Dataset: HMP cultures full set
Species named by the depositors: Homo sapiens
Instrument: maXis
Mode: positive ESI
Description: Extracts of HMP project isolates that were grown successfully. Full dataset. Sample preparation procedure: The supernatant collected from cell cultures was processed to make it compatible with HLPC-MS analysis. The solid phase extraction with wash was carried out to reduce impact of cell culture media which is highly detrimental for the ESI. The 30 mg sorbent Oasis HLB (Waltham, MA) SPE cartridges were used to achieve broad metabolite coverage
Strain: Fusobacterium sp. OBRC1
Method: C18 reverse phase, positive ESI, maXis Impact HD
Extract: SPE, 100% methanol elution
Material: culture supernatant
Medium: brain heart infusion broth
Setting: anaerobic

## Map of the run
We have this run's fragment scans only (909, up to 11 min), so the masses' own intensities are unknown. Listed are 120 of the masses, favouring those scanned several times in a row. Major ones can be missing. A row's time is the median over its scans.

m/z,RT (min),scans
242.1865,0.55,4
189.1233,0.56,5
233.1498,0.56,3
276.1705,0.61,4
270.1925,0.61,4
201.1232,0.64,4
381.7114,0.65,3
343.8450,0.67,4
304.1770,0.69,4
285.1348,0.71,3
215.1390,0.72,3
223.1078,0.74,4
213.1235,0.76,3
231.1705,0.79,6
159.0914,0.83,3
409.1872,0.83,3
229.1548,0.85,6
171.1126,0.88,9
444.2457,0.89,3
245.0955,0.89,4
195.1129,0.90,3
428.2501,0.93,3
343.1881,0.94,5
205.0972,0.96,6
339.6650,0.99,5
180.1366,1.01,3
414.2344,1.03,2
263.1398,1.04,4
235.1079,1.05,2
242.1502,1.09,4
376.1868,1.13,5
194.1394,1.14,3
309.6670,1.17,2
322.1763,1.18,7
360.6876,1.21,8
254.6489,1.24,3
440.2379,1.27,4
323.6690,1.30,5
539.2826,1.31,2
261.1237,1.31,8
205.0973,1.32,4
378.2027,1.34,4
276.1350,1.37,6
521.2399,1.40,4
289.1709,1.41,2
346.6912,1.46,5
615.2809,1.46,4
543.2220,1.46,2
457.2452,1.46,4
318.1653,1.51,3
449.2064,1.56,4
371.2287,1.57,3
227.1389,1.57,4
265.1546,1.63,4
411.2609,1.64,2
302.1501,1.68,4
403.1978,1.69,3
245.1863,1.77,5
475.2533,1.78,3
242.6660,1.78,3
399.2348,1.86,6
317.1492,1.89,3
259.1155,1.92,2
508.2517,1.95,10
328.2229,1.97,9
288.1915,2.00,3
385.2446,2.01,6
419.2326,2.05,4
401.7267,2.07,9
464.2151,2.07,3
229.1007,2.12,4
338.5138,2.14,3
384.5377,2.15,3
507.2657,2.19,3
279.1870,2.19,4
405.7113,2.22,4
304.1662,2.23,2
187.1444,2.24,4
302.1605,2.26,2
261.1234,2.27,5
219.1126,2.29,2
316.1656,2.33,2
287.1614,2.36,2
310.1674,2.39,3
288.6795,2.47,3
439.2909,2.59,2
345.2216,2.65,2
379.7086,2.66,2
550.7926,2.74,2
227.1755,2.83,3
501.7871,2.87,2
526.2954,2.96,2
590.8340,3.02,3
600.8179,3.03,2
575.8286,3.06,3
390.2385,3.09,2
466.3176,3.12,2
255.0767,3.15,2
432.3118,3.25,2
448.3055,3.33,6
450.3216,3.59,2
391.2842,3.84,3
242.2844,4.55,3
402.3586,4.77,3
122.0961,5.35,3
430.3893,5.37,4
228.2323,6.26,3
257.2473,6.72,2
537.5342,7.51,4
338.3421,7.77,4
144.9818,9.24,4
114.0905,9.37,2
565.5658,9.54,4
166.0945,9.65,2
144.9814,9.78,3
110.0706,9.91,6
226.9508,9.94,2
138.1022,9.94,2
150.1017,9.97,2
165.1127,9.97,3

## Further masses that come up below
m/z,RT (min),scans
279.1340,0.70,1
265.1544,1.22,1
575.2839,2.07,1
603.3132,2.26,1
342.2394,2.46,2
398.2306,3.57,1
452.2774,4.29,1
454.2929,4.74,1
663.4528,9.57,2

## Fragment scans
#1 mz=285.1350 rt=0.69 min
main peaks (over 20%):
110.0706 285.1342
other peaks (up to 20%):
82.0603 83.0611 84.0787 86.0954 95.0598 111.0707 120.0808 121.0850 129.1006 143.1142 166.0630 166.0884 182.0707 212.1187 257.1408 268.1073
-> [M+H]+ of C15H16N4O2; a weak lead is CYCLO(-HIS-PHE), O=C1NC(Cc2cnc[nH]2)C(=O)NC1Cc1ccccc1 or something close to it. Likely class: Carboxylic acids and derivatives.
Peak formulas, by exact mass: 83.0611 = C4H7N2+; 86.0954 = C5H12N+ (loss of C10H5N3O2); 95.0598 = C5H7N2+ (loss of C10H10N2O2); 110.0706 = C5H8N3+ (loss of C10H9NO2); 182.0707 = C11H8N3+ (loss of C4H9NO2); 268.1073 = C15H14N3O2+ (loss of NH3); 285.1342 = C15H17N4O2+ (precursor)

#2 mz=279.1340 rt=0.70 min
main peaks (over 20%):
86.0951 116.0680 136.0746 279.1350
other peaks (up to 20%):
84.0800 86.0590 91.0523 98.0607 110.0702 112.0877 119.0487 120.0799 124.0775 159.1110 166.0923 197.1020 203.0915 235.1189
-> [M+H]+ of C14H18N2O4; a weak lead is tyrosyl-proline, NC(Cc1ccc(O)cc1)C(=O)N1CCCC1C(=O)O or something close to it. Likely class: Carboxylic acids and derivatives.
Structure candidates for C14H18N2O4 [M+H]+, most likely first: tyrosyl-proline, NC(Cc1ccc(O)cc1)C(=O)N1CCCC1C(=O)O 36%; not listed 64%
Peak formulas, by exact mass: 84.0800 = C5H10N+ (loss of C9H9NO4); 86.0590 = C4H8NO+ (loss of C10H11NO3); 86.0951 = C5H12N+ (loss of C9H7NO4); 98.0607 = C5H8NO+ (loss of C9H11NO3); 119.0487 = C8H7O+ (loss of C6H12N2O3); 136.0746 = C8H10NO+ (loss of C6H9NO3); 159.1110 = C7H15N2O2+ (loss of C7H4O2); 279.1350 = C14H19N2O4+ (precursor)

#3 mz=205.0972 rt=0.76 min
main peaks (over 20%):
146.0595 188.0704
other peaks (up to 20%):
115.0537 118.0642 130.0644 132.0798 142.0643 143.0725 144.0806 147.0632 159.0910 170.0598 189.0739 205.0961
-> C11H12N2O2, seen as [M+H]+. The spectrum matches Tryptophan, c1cccc2c(CC(N)C(=O)O)c[nH]c12 (MSI level 2). Alternative with the same formula: O=C(O)CNCc1c[nH]c2ccccc12. Belongs to Organoheterocyclic compounds > Indoles and derivatives.
Peak formulas, by exact mass: 115.0537 = C9H7+ (loss of C2H6N2O2); 118.0642 = C8H8N+ (loss of C3H5NO2); 130.0644 = C9H8N+ (loss of C2H5NO2); 132.0798 = C9H10N+ (loss of C2H3NO2); 142.0643 = C10H8N+ (loss of CH5NO2); 144.0806 = C10H10N+ (loss of CH3NO2); 146.0595 = C9H8NO+ (loss of C2H5NO); 159.0910 = C10H11N2+ (loss of CH2O2); 170.0598 = C11H8NO+ (loss of H2O + NH3); 188.0704 = C11H10NO2+ (loss of NH3); 205.0961 = C11H13N2O2+ (precursor)

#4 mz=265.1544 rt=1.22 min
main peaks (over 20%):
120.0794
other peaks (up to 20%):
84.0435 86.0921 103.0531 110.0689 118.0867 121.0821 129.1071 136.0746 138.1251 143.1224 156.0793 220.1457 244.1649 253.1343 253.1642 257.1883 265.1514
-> [M+H]+ of C14H20N2O3; a weak lead is Phenylalanylvaline, CC(C)C(NC(=O)C(N)Cc1ccccc1)C(=O)O or something close to it. This scan alone may not settle the call.
Structure candidates for C14H20N2O3 [M+H]+, most likely first: Phenylalanylvaline, CC(C)C(NC(=O)C(N)Cc1ccccc1)C(=O)O 16%; not listed 84%
Peak formulas, by exact mass: 103.0531 = C8H7+ (loss of C6H14N2O3); 118.0867 = C5H12NO2+ (loss of C9H9NO); 136.0746 = C8H10NO+ (loss of C6H11NO2); 156.0793 = C11H10N+; 265.1514 = C14H21N2O3+ (precursor)

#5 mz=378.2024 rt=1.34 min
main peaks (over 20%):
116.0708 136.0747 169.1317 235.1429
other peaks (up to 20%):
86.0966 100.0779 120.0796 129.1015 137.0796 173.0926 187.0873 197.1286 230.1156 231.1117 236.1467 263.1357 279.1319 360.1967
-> [M+H]+ of C19H27N3O5; a weak lead is Tyr-Val-Pro, CC(C)C(NC(=O)C(N)Cc1ccc(O)cc1)C(=O)N1CCCC1C(=O)O or something close to it. Likely class: Carboxylic acids and derivatives.
Peak formulas, by exact mass: 86.0966 = C5H12N+; 116.0708 = C5H10NO2+; 129.1015 = C6H13N2O+; 136.0747 = C8H10NO+; 169.1317 = C9H17N2O+; 173.0926 = C7H13N2O3+; 197.1286 = C10H17N2O2+ (loss of C9H11NO3); 230.1156 = C14H16NO2+ (loss of C5H12N2O3); 231.1117 = C13H15N2O2+ (loss of C6H13NO3); 235.1429 = C13H19N2O2+ (loss of C6H9NO3); 279.1319 = C14H19N2O4+ (loss of C5H9NO)

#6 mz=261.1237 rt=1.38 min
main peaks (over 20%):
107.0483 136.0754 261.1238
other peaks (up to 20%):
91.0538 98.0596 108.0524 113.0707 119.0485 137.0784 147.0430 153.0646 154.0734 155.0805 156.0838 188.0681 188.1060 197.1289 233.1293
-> Formula C14H16N2O3, ion [M+H]+. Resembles cyclo(tyrosyl-prolyl) (O=C1C(Cc2ccc(O)cc2)N=C(O)C2CCCN12) but not peak for peak; possibly an isomer. Compound class: Carboxylic acids and derivatives.
Peak formulas, by exact mass: 91.0538 = C7H7+ (loss of C7H10N2O3); 98.0596 = C5H8NO+ (loss of C9H9NO2); 107.0483 = C7H7O+ (loss of C7H10N2O2); 113.0707 = C5H9N2O+ (loss of C9H8O2); 119.0485 = C8H7O+ (loss of C6H10N2O2); 136.0754 = C8H10NO+ (loss of C6H7NO2); 147.0430 = C9H7O2+ (loss of C5H10N2O); 153.0646 = C7H9N2O2+ (loss of C7H8O); 154.0734 = C7H10N2O2+•; 155.0805 = C7H11N2O2+ (loss of C7H6O); 188.1060 = C12H14NO+ (loss of C2H3NO2); 261.1238 = C14H17N2O3+ (precursor)

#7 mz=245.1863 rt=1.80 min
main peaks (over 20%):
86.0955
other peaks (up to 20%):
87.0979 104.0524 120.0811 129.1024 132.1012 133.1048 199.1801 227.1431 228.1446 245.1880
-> Formula C12H24N2O3, ion [M+H]+. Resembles Leucylleucine (CC(C)CC(N)C(=O)NC(CC(C)C)C(=O)O) but not peak for peak; possibly an isomer. The spectrum does not separate it from H-Leu-Ile-OH (CCC(C)C(NC(=O)C(N)CC(C)C)C(=O)O). Compound class: Carboxylic acids and derivatives.
Peak formulas, by exact mass: 86.0955 = C5H12N+ (loss of C7H13NO3); 132.1012 = C6H14NO2+ (loss of C6H11NO); 199.1801 = C11H23N2O+ (loss of CH2O2)

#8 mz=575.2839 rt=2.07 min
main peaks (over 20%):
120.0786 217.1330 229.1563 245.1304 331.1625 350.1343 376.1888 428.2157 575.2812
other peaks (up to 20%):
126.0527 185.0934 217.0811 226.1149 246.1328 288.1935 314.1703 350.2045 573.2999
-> [M+H]+ of C27H38N6O8; a weak lead is NC(=O)CCC(NC(=O)C1CCCN1C(=O)C1CCCN1C(=O)C(N)Cc1ccccc1)C(=O)NC(CO)C(=O)O or something close to it. Likely class: Polypeptides. This scan alone may not settle the call.
Peak formulas, by exact mass: 126.0527 = C4H6N4O+•; 185.0934 = C11H11N3+•; 217.1330 = C13H17N2O+; 245.1304 = C19H17+; 288.1935 = C18H26NO2+; 314.1703 = C14H24N3O5+; 331.1625 = C18H23N2O4+; 350.1343 = C16H20N3O6+; 376.1888 = C24H26NO3+ (loss of C3H13N5O5); 428.2157 = C23H30N3O5+ (loss of C4H9N3O3); 575.2812 = C27H39N6O8+ (precursor)

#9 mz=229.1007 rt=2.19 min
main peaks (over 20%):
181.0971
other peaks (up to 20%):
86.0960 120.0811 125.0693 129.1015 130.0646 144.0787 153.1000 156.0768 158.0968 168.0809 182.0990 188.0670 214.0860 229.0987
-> [M+H]+ of C10H16N2O2S; a weak lead is cyclo(methionylpropyl), CSCCC1NC(=O)C2CCCN2C1=O or something close to it. Likely class: Carboxylic acids and derivatives.
Peak formulas, by exact mass: 125.0693 = C6H9N2O+ (loss of C4H8OS); 181.0971 = C9H13N2O2+ (loss of CH4S); 229.0987 = C10H17N2O2S+ (precursor)

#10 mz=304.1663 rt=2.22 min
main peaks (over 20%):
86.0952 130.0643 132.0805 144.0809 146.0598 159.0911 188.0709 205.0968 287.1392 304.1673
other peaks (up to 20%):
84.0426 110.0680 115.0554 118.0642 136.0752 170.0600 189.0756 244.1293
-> [M+H]+ of C16H21N3O3; a weak lead is tryptophylvaline, CC(C)C(NC(=O)C(N)Cc1c[nH]c2ccccc12)C(=O)O or something close to it. Likely class: Carboxylic acids and derivatives.
Peak formulas, by exact mass: 86.0952 = C5H12N+; 118.0642 = C8H8N+ (loss of C8H14N2O3); 130.0643 = C9H8N+ (loss of C7H14N2O3); 132.0805 = C9H10N+ (loss of C7H12N2O3); 136.0752 = C8H10NO+ (loss of C8H12N2O2); 144.0809 = C10H10N+ (loss of C6H12N2O3); 146.0598 = C9H8NO+ (loss of C7H14N2O2); 159.0911 = C10H11N2+ (loss of C6H11NO3); 170.0600 = C11H8NO+ (loss of C5H14N2O2); 188.0709 = C11H10NO2+ (loss of C5H12N2O); 205.0968 = C11H13N2O2+ (loss of C5H9NO); 287.1392 = C16H19N2O3+ (loss of NH3); 304.1673 = C16H22N3O3+ (precursor)

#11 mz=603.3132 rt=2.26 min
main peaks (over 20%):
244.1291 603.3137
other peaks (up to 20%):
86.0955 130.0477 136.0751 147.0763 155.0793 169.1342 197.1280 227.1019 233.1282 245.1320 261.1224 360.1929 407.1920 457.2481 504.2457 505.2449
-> Likely CC(C)C(N)C(=O)N1CCCC1C(=O)NC(Cc1ccc(O)cc1)C(=O)N1CCCC1C(=O)NC(CCC(N)=O)C(=O)O or a close isomer (C29H42N6O8, [M+H]+). Likely class: Polypeptides.
Peak formulas, by exact mass: 136.0751 = C8H10NO+; 147.0763 = C5H11N2O3+; 197.1280 = C10H17N2O2+; 233.1282 = C13H17N2O2+; 244.1291 = C10H18N3O4+; 261.1224 = C14H17N2O3+; 603.3137 = C29H43N6O8+ (precursor)

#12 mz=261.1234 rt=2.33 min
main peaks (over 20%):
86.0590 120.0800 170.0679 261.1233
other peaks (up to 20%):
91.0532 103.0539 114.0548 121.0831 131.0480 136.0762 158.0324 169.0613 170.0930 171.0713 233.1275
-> Level 3: C14H16N2O3 | [M+H]+ | cyclo(Phe-4-Hyp) or isomer | O=C1NC(Cc2ccccc2)C(=O)N2CC(O)CC12. Belongs to Organic acids and derivatives > Carboxylic acids and derivatives.
Peak formulas, by exact mass: 103.0539 = C8H7+ (loss of C6H10N2O3); 114.0548 = C5H8NO2+ (loss of C9H9NO); 131.0480 = C9H7O+ (loss of C5H10N2O2); 170.0679 = C7H10N2O3+•; 233.1275 = C13H17N2O2+ (loss of CO); 261.1233 = C14H17N2O3+ (precursor)

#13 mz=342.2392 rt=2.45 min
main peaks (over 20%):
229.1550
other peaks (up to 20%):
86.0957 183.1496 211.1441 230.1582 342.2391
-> [M+H]+, C17H31N3O4, O=C(O)C(NC(=O)C1CCCN1C(=O)C(N)C(C)CC)C(C)CC, diprotin A [level 2] Regioisomers cannot be ruled out by MS2. Compound class: Carboxylic acids and derivatives.
Peak formulas, by exact mass: 86.0957 = C5H12N+; 183.1496 = C10H19N2O+ (loss of C7H13NO3); 211.1441 = C11H19N2O2+ (loss of C6H13NO2); 229.1550 = C11H21N2O3+ (loss of C6H11NO); 342.2391 = C17H32N3O4+ (precursor)

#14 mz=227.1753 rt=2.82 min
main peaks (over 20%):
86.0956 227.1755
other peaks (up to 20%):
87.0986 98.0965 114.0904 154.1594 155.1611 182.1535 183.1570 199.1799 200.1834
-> [M+H]+ of C12H22N2O2; a weak lead is Cyclo(L-leucyl-leucyl), CC(C)CC1NC(=O)C(CC(C)C)NC1=O or something close to it. Likely class: Carboxylic acids and derivatives.
Peak formulas, by exact mass: 86.0956 = C5H12N+ (loss of C7H11NO2); 114.0904 = C6H12NO+ (loss of C6H11NO); 154.1594 = C10H20N+ (loss of C2H3NO2); 182.1535 = C11H20NO+ (loss of CH3NO); 199.1799 = C11H23N2O+ (loss of CO); 227.1755 = C12H23N2O2+ (precursor)

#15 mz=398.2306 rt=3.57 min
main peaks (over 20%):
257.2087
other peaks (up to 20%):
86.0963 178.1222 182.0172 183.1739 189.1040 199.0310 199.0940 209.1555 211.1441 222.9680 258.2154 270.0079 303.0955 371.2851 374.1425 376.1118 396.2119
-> [M+H]+ of LPE 12:0, C17H36NO7P (rule-based lipid annotation). The spectrum gives chain length, not branching or attachment site.
Peak formulas, by exact mass: 178.1222 = C11H16NO+; 183.1739 = C12H23O+; 199.0940 = C10H15O4+; 211.1441 = C9H24O3P+ (loss of C8H13NO4); 257.2087 = C15H29O3+ (loss of C2H8NO4P)

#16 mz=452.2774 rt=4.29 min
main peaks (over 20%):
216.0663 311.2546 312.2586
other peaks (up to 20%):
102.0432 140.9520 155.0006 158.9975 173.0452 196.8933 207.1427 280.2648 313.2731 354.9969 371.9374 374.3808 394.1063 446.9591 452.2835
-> LPE 16:1, C21H42NO7P, [M+H]+; lysophosphatidylethanolamine by its class-specific fragments.
Peak formulas, by exact mass: 311.2546 = C19H35O3+ (loss of C2H8NO4P); 313.2731 = C19H37O3+ (loss of C2H6NO4P)

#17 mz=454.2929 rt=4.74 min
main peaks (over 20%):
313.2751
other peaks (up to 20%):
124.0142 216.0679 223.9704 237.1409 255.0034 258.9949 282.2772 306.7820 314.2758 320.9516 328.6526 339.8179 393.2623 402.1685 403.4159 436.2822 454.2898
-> [M+H]+ of LPE 16:0, C21H44NO7P (rule-based lipid annotation).
Peak formulas, by exact mass: 124.0142 = C2H7NO3P+; 282.2772 = C18H36NO+ (loss of C3H9O6P); 436.2822 = C21H43NO6P+ (loss of H2O); 454.2898 = C21H45NO7P+ (precursor)

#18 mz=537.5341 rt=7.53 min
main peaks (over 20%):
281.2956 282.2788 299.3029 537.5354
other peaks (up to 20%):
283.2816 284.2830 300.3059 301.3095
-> [M+H]+ of C34H68N2O2; a weak lead is N-[2-(hexadecanoylamino)ethyl]hexadecanamide, CCCCCCCCCCCCCCCC(=O)NCCNC(=O)CCCCCCCCCCCCCCC or something close to it. Likely class: Fatty Acyls.
Peak formulas, by exact mass: 281.2956 = C18H37N2+; 282.2788 = C18H36NO+; 299.3029 = C18H39N2O+; 537.5354 = C34H69N2O2+ (precursor)

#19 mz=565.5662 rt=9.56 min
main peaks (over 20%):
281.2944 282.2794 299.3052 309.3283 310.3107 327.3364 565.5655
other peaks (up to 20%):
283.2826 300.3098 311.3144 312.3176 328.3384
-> Likely N-[2-(hexadecanoylamino)ethyl]octadecanamide, CCCCCCCCCCCCCCCCCC(=O)NCCNC(=O)CCCCCCCCCCCCCCC or a close isomer (C36H72N2O2, [M+H]+). Likely class: Fatty Acyls.
Peak formulas, by exact mass: 281.2944 = C18H37N2+; 282.2794 = C18H36NO+; 299.3052 = C18H39N2O+; 310.3107 = C20H40NO+; 327.3364 = C20H43N2O+; 565.5655 = C36H73N2O2+ (precursor)

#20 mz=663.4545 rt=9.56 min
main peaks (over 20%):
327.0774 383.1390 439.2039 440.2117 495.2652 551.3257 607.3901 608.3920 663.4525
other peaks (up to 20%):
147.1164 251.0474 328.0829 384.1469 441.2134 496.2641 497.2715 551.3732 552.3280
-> Level 3: C42H63O4P | [M+H]+ | Tris(2,4-di-tert-butylphenyl)phosphate or isomer | CC(C)(C)c1ccc(OP(=O)(Oc2ccc(C(C)(C)C)cc2C(C)(C)C)Oc2ccc(C(C)(C)C)cc2C(C)(C)C)c(C(C)(C)C)c1. Class: Organic acids and derivatives > Organic phosphoric acids and derivatives.
Peak formulas, by exact mass: 383.1390 = C22H24O4P+; 384.1469 = C22H25O4P+•; 439.2039 = C26H32O4P+; 440.2117 = C26H33O4P+•; 495.2652 = C30H40O4P+ (loss of C12H24); 551.3257 = C34H48O4P+ (loss of C8H16); 607.3901 = C38H56O4P+ (loss of C4H8); 663.4525 = C42H64O4P+ (precursor)

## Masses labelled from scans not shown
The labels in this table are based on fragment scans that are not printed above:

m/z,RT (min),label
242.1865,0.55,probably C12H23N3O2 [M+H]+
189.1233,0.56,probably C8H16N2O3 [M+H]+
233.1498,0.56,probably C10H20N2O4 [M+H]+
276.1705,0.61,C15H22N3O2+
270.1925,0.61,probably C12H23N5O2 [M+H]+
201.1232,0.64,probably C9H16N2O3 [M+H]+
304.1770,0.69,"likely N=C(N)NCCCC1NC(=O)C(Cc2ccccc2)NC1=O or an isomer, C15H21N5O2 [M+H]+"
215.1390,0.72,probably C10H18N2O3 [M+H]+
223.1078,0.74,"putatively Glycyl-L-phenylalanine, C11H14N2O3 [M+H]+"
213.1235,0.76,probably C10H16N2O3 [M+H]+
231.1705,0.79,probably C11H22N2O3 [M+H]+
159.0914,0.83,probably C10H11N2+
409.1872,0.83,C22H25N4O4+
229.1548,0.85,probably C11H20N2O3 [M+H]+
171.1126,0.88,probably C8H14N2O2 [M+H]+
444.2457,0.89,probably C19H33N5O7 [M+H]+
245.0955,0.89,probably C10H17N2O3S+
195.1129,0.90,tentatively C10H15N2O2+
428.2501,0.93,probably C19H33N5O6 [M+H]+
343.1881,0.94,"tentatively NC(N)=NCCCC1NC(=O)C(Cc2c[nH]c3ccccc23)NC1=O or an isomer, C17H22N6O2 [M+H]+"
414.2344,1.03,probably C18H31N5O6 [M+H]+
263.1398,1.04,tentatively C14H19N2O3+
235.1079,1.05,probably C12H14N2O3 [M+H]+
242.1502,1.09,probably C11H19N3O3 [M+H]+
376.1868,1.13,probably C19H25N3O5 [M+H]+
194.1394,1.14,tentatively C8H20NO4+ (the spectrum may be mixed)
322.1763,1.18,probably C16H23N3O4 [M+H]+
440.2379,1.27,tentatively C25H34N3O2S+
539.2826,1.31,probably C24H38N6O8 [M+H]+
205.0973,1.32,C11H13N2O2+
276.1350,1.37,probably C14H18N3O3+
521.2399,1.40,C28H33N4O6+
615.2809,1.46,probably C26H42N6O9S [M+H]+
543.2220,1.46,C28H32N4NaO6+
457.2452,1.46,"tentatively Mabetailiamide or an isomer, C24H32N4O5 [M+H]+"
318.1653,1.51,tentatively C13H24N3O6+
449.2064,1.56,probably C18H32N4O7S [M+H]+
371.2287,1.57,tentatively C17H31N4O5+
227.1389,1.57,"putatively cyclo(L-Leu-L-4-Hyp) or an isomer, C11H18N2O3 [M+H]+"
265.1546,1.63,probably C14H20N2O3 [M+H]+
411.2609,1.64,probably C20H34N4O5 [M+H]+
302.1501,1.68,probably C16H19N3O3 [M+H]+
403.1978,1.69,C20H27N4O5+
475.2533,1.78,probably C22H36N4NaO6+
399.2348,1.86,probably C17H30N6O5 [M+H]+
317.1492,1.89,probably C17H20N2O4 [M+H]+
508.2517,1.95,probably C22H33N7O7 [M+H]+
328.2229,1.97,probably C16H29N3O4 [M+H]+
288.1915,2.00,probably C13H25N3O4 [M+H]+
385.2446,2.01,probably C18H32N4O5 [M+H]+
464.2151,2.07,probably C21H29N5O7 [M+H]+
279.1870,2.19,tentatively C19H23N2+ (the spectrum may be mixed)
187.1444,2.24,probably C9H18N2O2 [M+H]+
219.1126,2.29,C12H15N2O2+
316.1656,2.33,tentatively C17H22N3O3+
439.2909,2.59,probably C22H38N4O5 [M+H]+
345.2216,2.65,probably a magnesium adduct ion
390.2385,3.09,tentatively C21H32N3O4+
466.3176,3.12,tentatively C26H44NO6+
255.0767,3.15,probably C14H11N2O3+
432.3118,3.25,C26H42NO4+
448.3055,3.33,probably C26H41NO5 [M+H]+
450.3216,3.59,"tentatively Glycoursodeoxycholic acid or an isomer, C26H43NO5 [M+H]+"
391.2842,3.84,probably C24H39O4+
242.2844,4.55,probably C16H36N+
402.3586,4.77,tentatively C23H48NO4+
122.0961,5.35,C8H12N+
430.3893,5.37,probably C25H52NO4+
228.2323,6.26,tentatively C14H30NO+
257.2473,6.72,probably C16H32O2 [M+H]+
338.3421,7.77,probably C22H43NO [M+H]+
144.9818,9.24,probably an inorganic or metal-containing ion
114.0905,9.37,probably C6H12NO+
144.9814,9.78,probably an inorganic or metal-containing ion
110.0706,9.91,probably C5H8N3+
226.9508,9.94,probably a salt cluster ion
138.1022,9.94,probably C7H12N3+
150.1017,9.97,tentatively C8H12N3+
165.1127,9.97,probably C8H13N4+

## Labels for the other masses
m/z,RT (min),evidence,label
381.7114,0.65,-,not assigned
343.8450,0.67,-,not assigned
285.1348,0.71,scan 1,"tentatively CYCLO(-HIS-PHE) or an isomer, C15H16N4O2 [M+H]+"
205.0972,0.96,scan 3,"putatively Tryptophan or an isomer, C11H12N2O2 [M+H]+"
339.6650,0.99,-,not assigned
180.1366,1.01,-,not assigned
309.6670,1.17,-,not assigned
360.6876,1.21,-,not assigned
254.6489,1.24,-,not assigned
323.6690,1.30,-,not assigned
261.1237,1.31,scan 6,"tentatively cyclo(tyrosyl-prolyl) or an isomer, C14H16N2O3 [M+H]+"
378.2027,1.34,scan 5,"tentatively Tyr-Val-Pro or an isomer, C19H27N3O5 [M+H]+"
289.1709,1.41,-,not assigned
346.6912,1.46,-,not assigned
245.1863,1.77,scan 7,"tentatively Leucylleucine or an isomer, C12H24N2O3 [M+H]+"
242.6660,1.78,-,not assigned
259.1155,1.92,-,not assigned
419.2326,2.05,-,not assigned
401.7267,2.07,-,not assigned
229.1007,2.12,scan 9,"tentatively cyclo(methionylpropyl) or an isomer, C10H16N2O2S [M+H]+"
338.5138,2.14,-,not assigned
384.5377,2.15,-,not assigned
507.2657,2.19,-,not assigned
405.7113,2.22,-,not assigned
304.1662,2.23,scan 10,"tentatively tryptophylvaline or an isomer, C16H21N3O3 [M+H]+"
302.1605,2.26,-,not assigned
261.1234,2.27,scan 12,"tentatively cyclo(Phe-4-Hyp) or an isomer, C14H16N2O3 [M+H]+"
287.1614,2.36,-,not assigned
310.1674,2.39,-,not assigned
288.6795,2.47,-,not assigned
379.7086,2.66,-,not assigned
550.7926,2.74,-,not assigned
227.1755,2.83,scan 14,"tentatively Cyclo(L-leucyl-leucyl) or an isomer, C12H22N2O2 [M+H]+"
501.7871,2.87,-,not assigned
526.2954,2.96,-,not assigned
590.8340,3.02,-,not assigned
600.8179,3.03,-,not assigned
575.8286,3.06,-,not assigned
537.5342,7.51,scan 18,"tentatively N-[2-(hexadecanoylamino)ethyl]hexadecanamide or an isomer, C34H68N2O2 [M+H]+, usually a lab contaminant"
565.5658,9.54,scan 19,"likely N-[2-(hexadecanoylamino)ethyl]octadecanamide or an isomer, C36H72N2O2 [M+H]+, usually a lab contaminant"
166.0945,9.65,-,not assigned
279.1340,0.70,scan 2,"tentatively tyrosyl-proline or an isomer, C14H18N2O4 [M+H]+"
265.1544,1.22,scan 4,"tentatively Phenylalanylvaline or an isomer, C14H20N2O3 [M+H]+"
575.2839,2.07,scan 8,"tentatively NC(=O)CCC(NC(=O)C1CCCN1C(=O)C1CCCN1C(=O)C(N)Cc1ccccc1)C(=O)NC(CO)C(=O)O or an isomer, C27H38N6O8 [M+H]+"
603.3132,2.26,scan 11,"likely CC(C)C(N)C(=O)N1CCCC1C(=O)NC(Cc1ccc(O)cc1)C(=O)N1CCCC1C(=O)NC(CCC(N)=O)C(=O)O or an isomer, C29H42N6O8 [M+H]+"
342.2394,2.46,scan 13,"putatively diprotin A or an isomer, C17H31N3O4 [M+H]+"
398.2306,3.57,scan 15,"LPE 12:0, C17H36NO7P [M+H]+"
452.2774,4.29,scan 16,"LPE 16:1, C21H42NO7P [M+H]+"
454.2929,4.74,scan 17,"LPE 16:0, C21H44NO7P [M+H]+"
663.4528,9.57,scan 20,"tentatively Tris(2,4-di-tert-butylphenyl)phosphate or an isomer, C42H63O4P [M+H]+, usually a lab contaminant"

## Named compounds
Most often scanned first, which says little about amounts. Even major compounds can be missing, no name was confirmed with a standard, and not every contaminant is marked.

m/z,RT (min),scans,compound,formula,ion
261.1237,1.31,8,tentatively cyclo(tyrosyl-prolyl) or an isomer,C14H16N2O3,[M+H]+
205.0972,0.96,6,putatively Tryptophan or an isomer,C11H12N2O2,[M+H]+
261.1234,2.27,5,tentatively cyclo(Phe-4-Hyp) or an isomer,C14H16N2O3,[M+H]+
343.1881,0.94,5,tentatively NC(N)=NCCCC1NC(=O)C(Cc2c[nH]c3ccccc23)NC1=O or an isomer,C17H22N6O2,[M+H]+
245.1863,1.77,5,tentatively Leucylleucine or an isomer,C12H24N2O3,[M+H]+
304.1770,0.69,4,likely N=C(N)NCCCC1NC(=O)C(Cc2ccccc2)NC1=O or an isomer,C15H21N5O2,[M+H]+
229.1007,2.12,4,tentatively cyclo(methionylpropyl) or an isomer,C10H16N2O2S,[M+H]+
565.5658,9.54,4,"likely N-[2-(hexadecanoylamino)ethyl]octadecanamide or an isomer, usually a lab contaminant",C36H72N2O2,[M+H]+
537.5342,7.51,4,"tentatively N-[2-(hexadecanoylamino)ethyl]hexadecanamide or an isomer, usually a lab contaminant",C34H68N2O2,[M+H]+
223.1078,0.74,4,putatively Glycyl-L-phenylalanine,C11H14N2O3,[M+H]+
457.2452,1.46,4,tentatively Mabetailiamide or an isomer,C24H32N4O5,[M+H]+
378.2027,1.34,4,tentatively Tyr-Val-Pro or an isomer,C19H27N3O5,[M+H]+
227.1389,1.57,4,putatively cyclo(L-Leu-L-4-Hyp) or an isomer,C11H18N2O3,[M+H]+
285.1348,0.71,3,tentatively CYCLO(-HIS-PHE) or an isomer,C15H16N4O2,[M+H]+
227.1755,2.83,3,tentatively Cyclo(L-leucyl-leucyl) or an isomer,C12H22N2O2,[M+H]+
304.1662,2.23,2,tentatively tryptophylvaline or an isomer,C16H21N3O3,[M+H]+
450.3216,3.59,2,tentatively Glycoursodeoxycholic acid or an isomer,C26H43NO5,[M+H]+
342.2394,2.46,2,putatively diprotin A or an isomer,C17H31N3O4,[M+H]+
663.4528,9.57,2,"tentatively Tris(2,4-di-tert-butylphenyl)phosphate or an isomer, usually a lab contaminant",C42H63O4P,[M+H]+
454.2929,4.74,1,LPE 16:0,C21H44NO7P,[M+H]+
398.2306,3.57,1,LPE 12:0,C17H36NO7P,[M+H]+
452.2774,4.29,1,LPE 16:1,C21H42NO7P,[M+H]+
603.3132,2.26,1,likely CC(C)C(N)C(=O)N1CCCC1C(=O)NC(Cc1ccc(O)cc1)C(=O)N1CCCC1C(=O)NC(CCC(N)=O)C(=O)O or an isomer,C29H42N6O8,[M+H]+
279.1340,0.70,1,tentatively tyrosyl-proline or an isomer,C14H18N2O4,[M+H]+
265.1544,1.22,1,tentatively Phenylalanylvaline or an isomer,C14H20N2O3,[M+H]+
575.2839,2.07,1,tentatively NC(=O)CCC(NC(=O)C1CCCN1C(=O)C1CCCN1C(=O)C(N)Cc1ccccc1)C(=O)NC(CO)C(=O)O or an isomer,C27H38N6O8,[M+H]+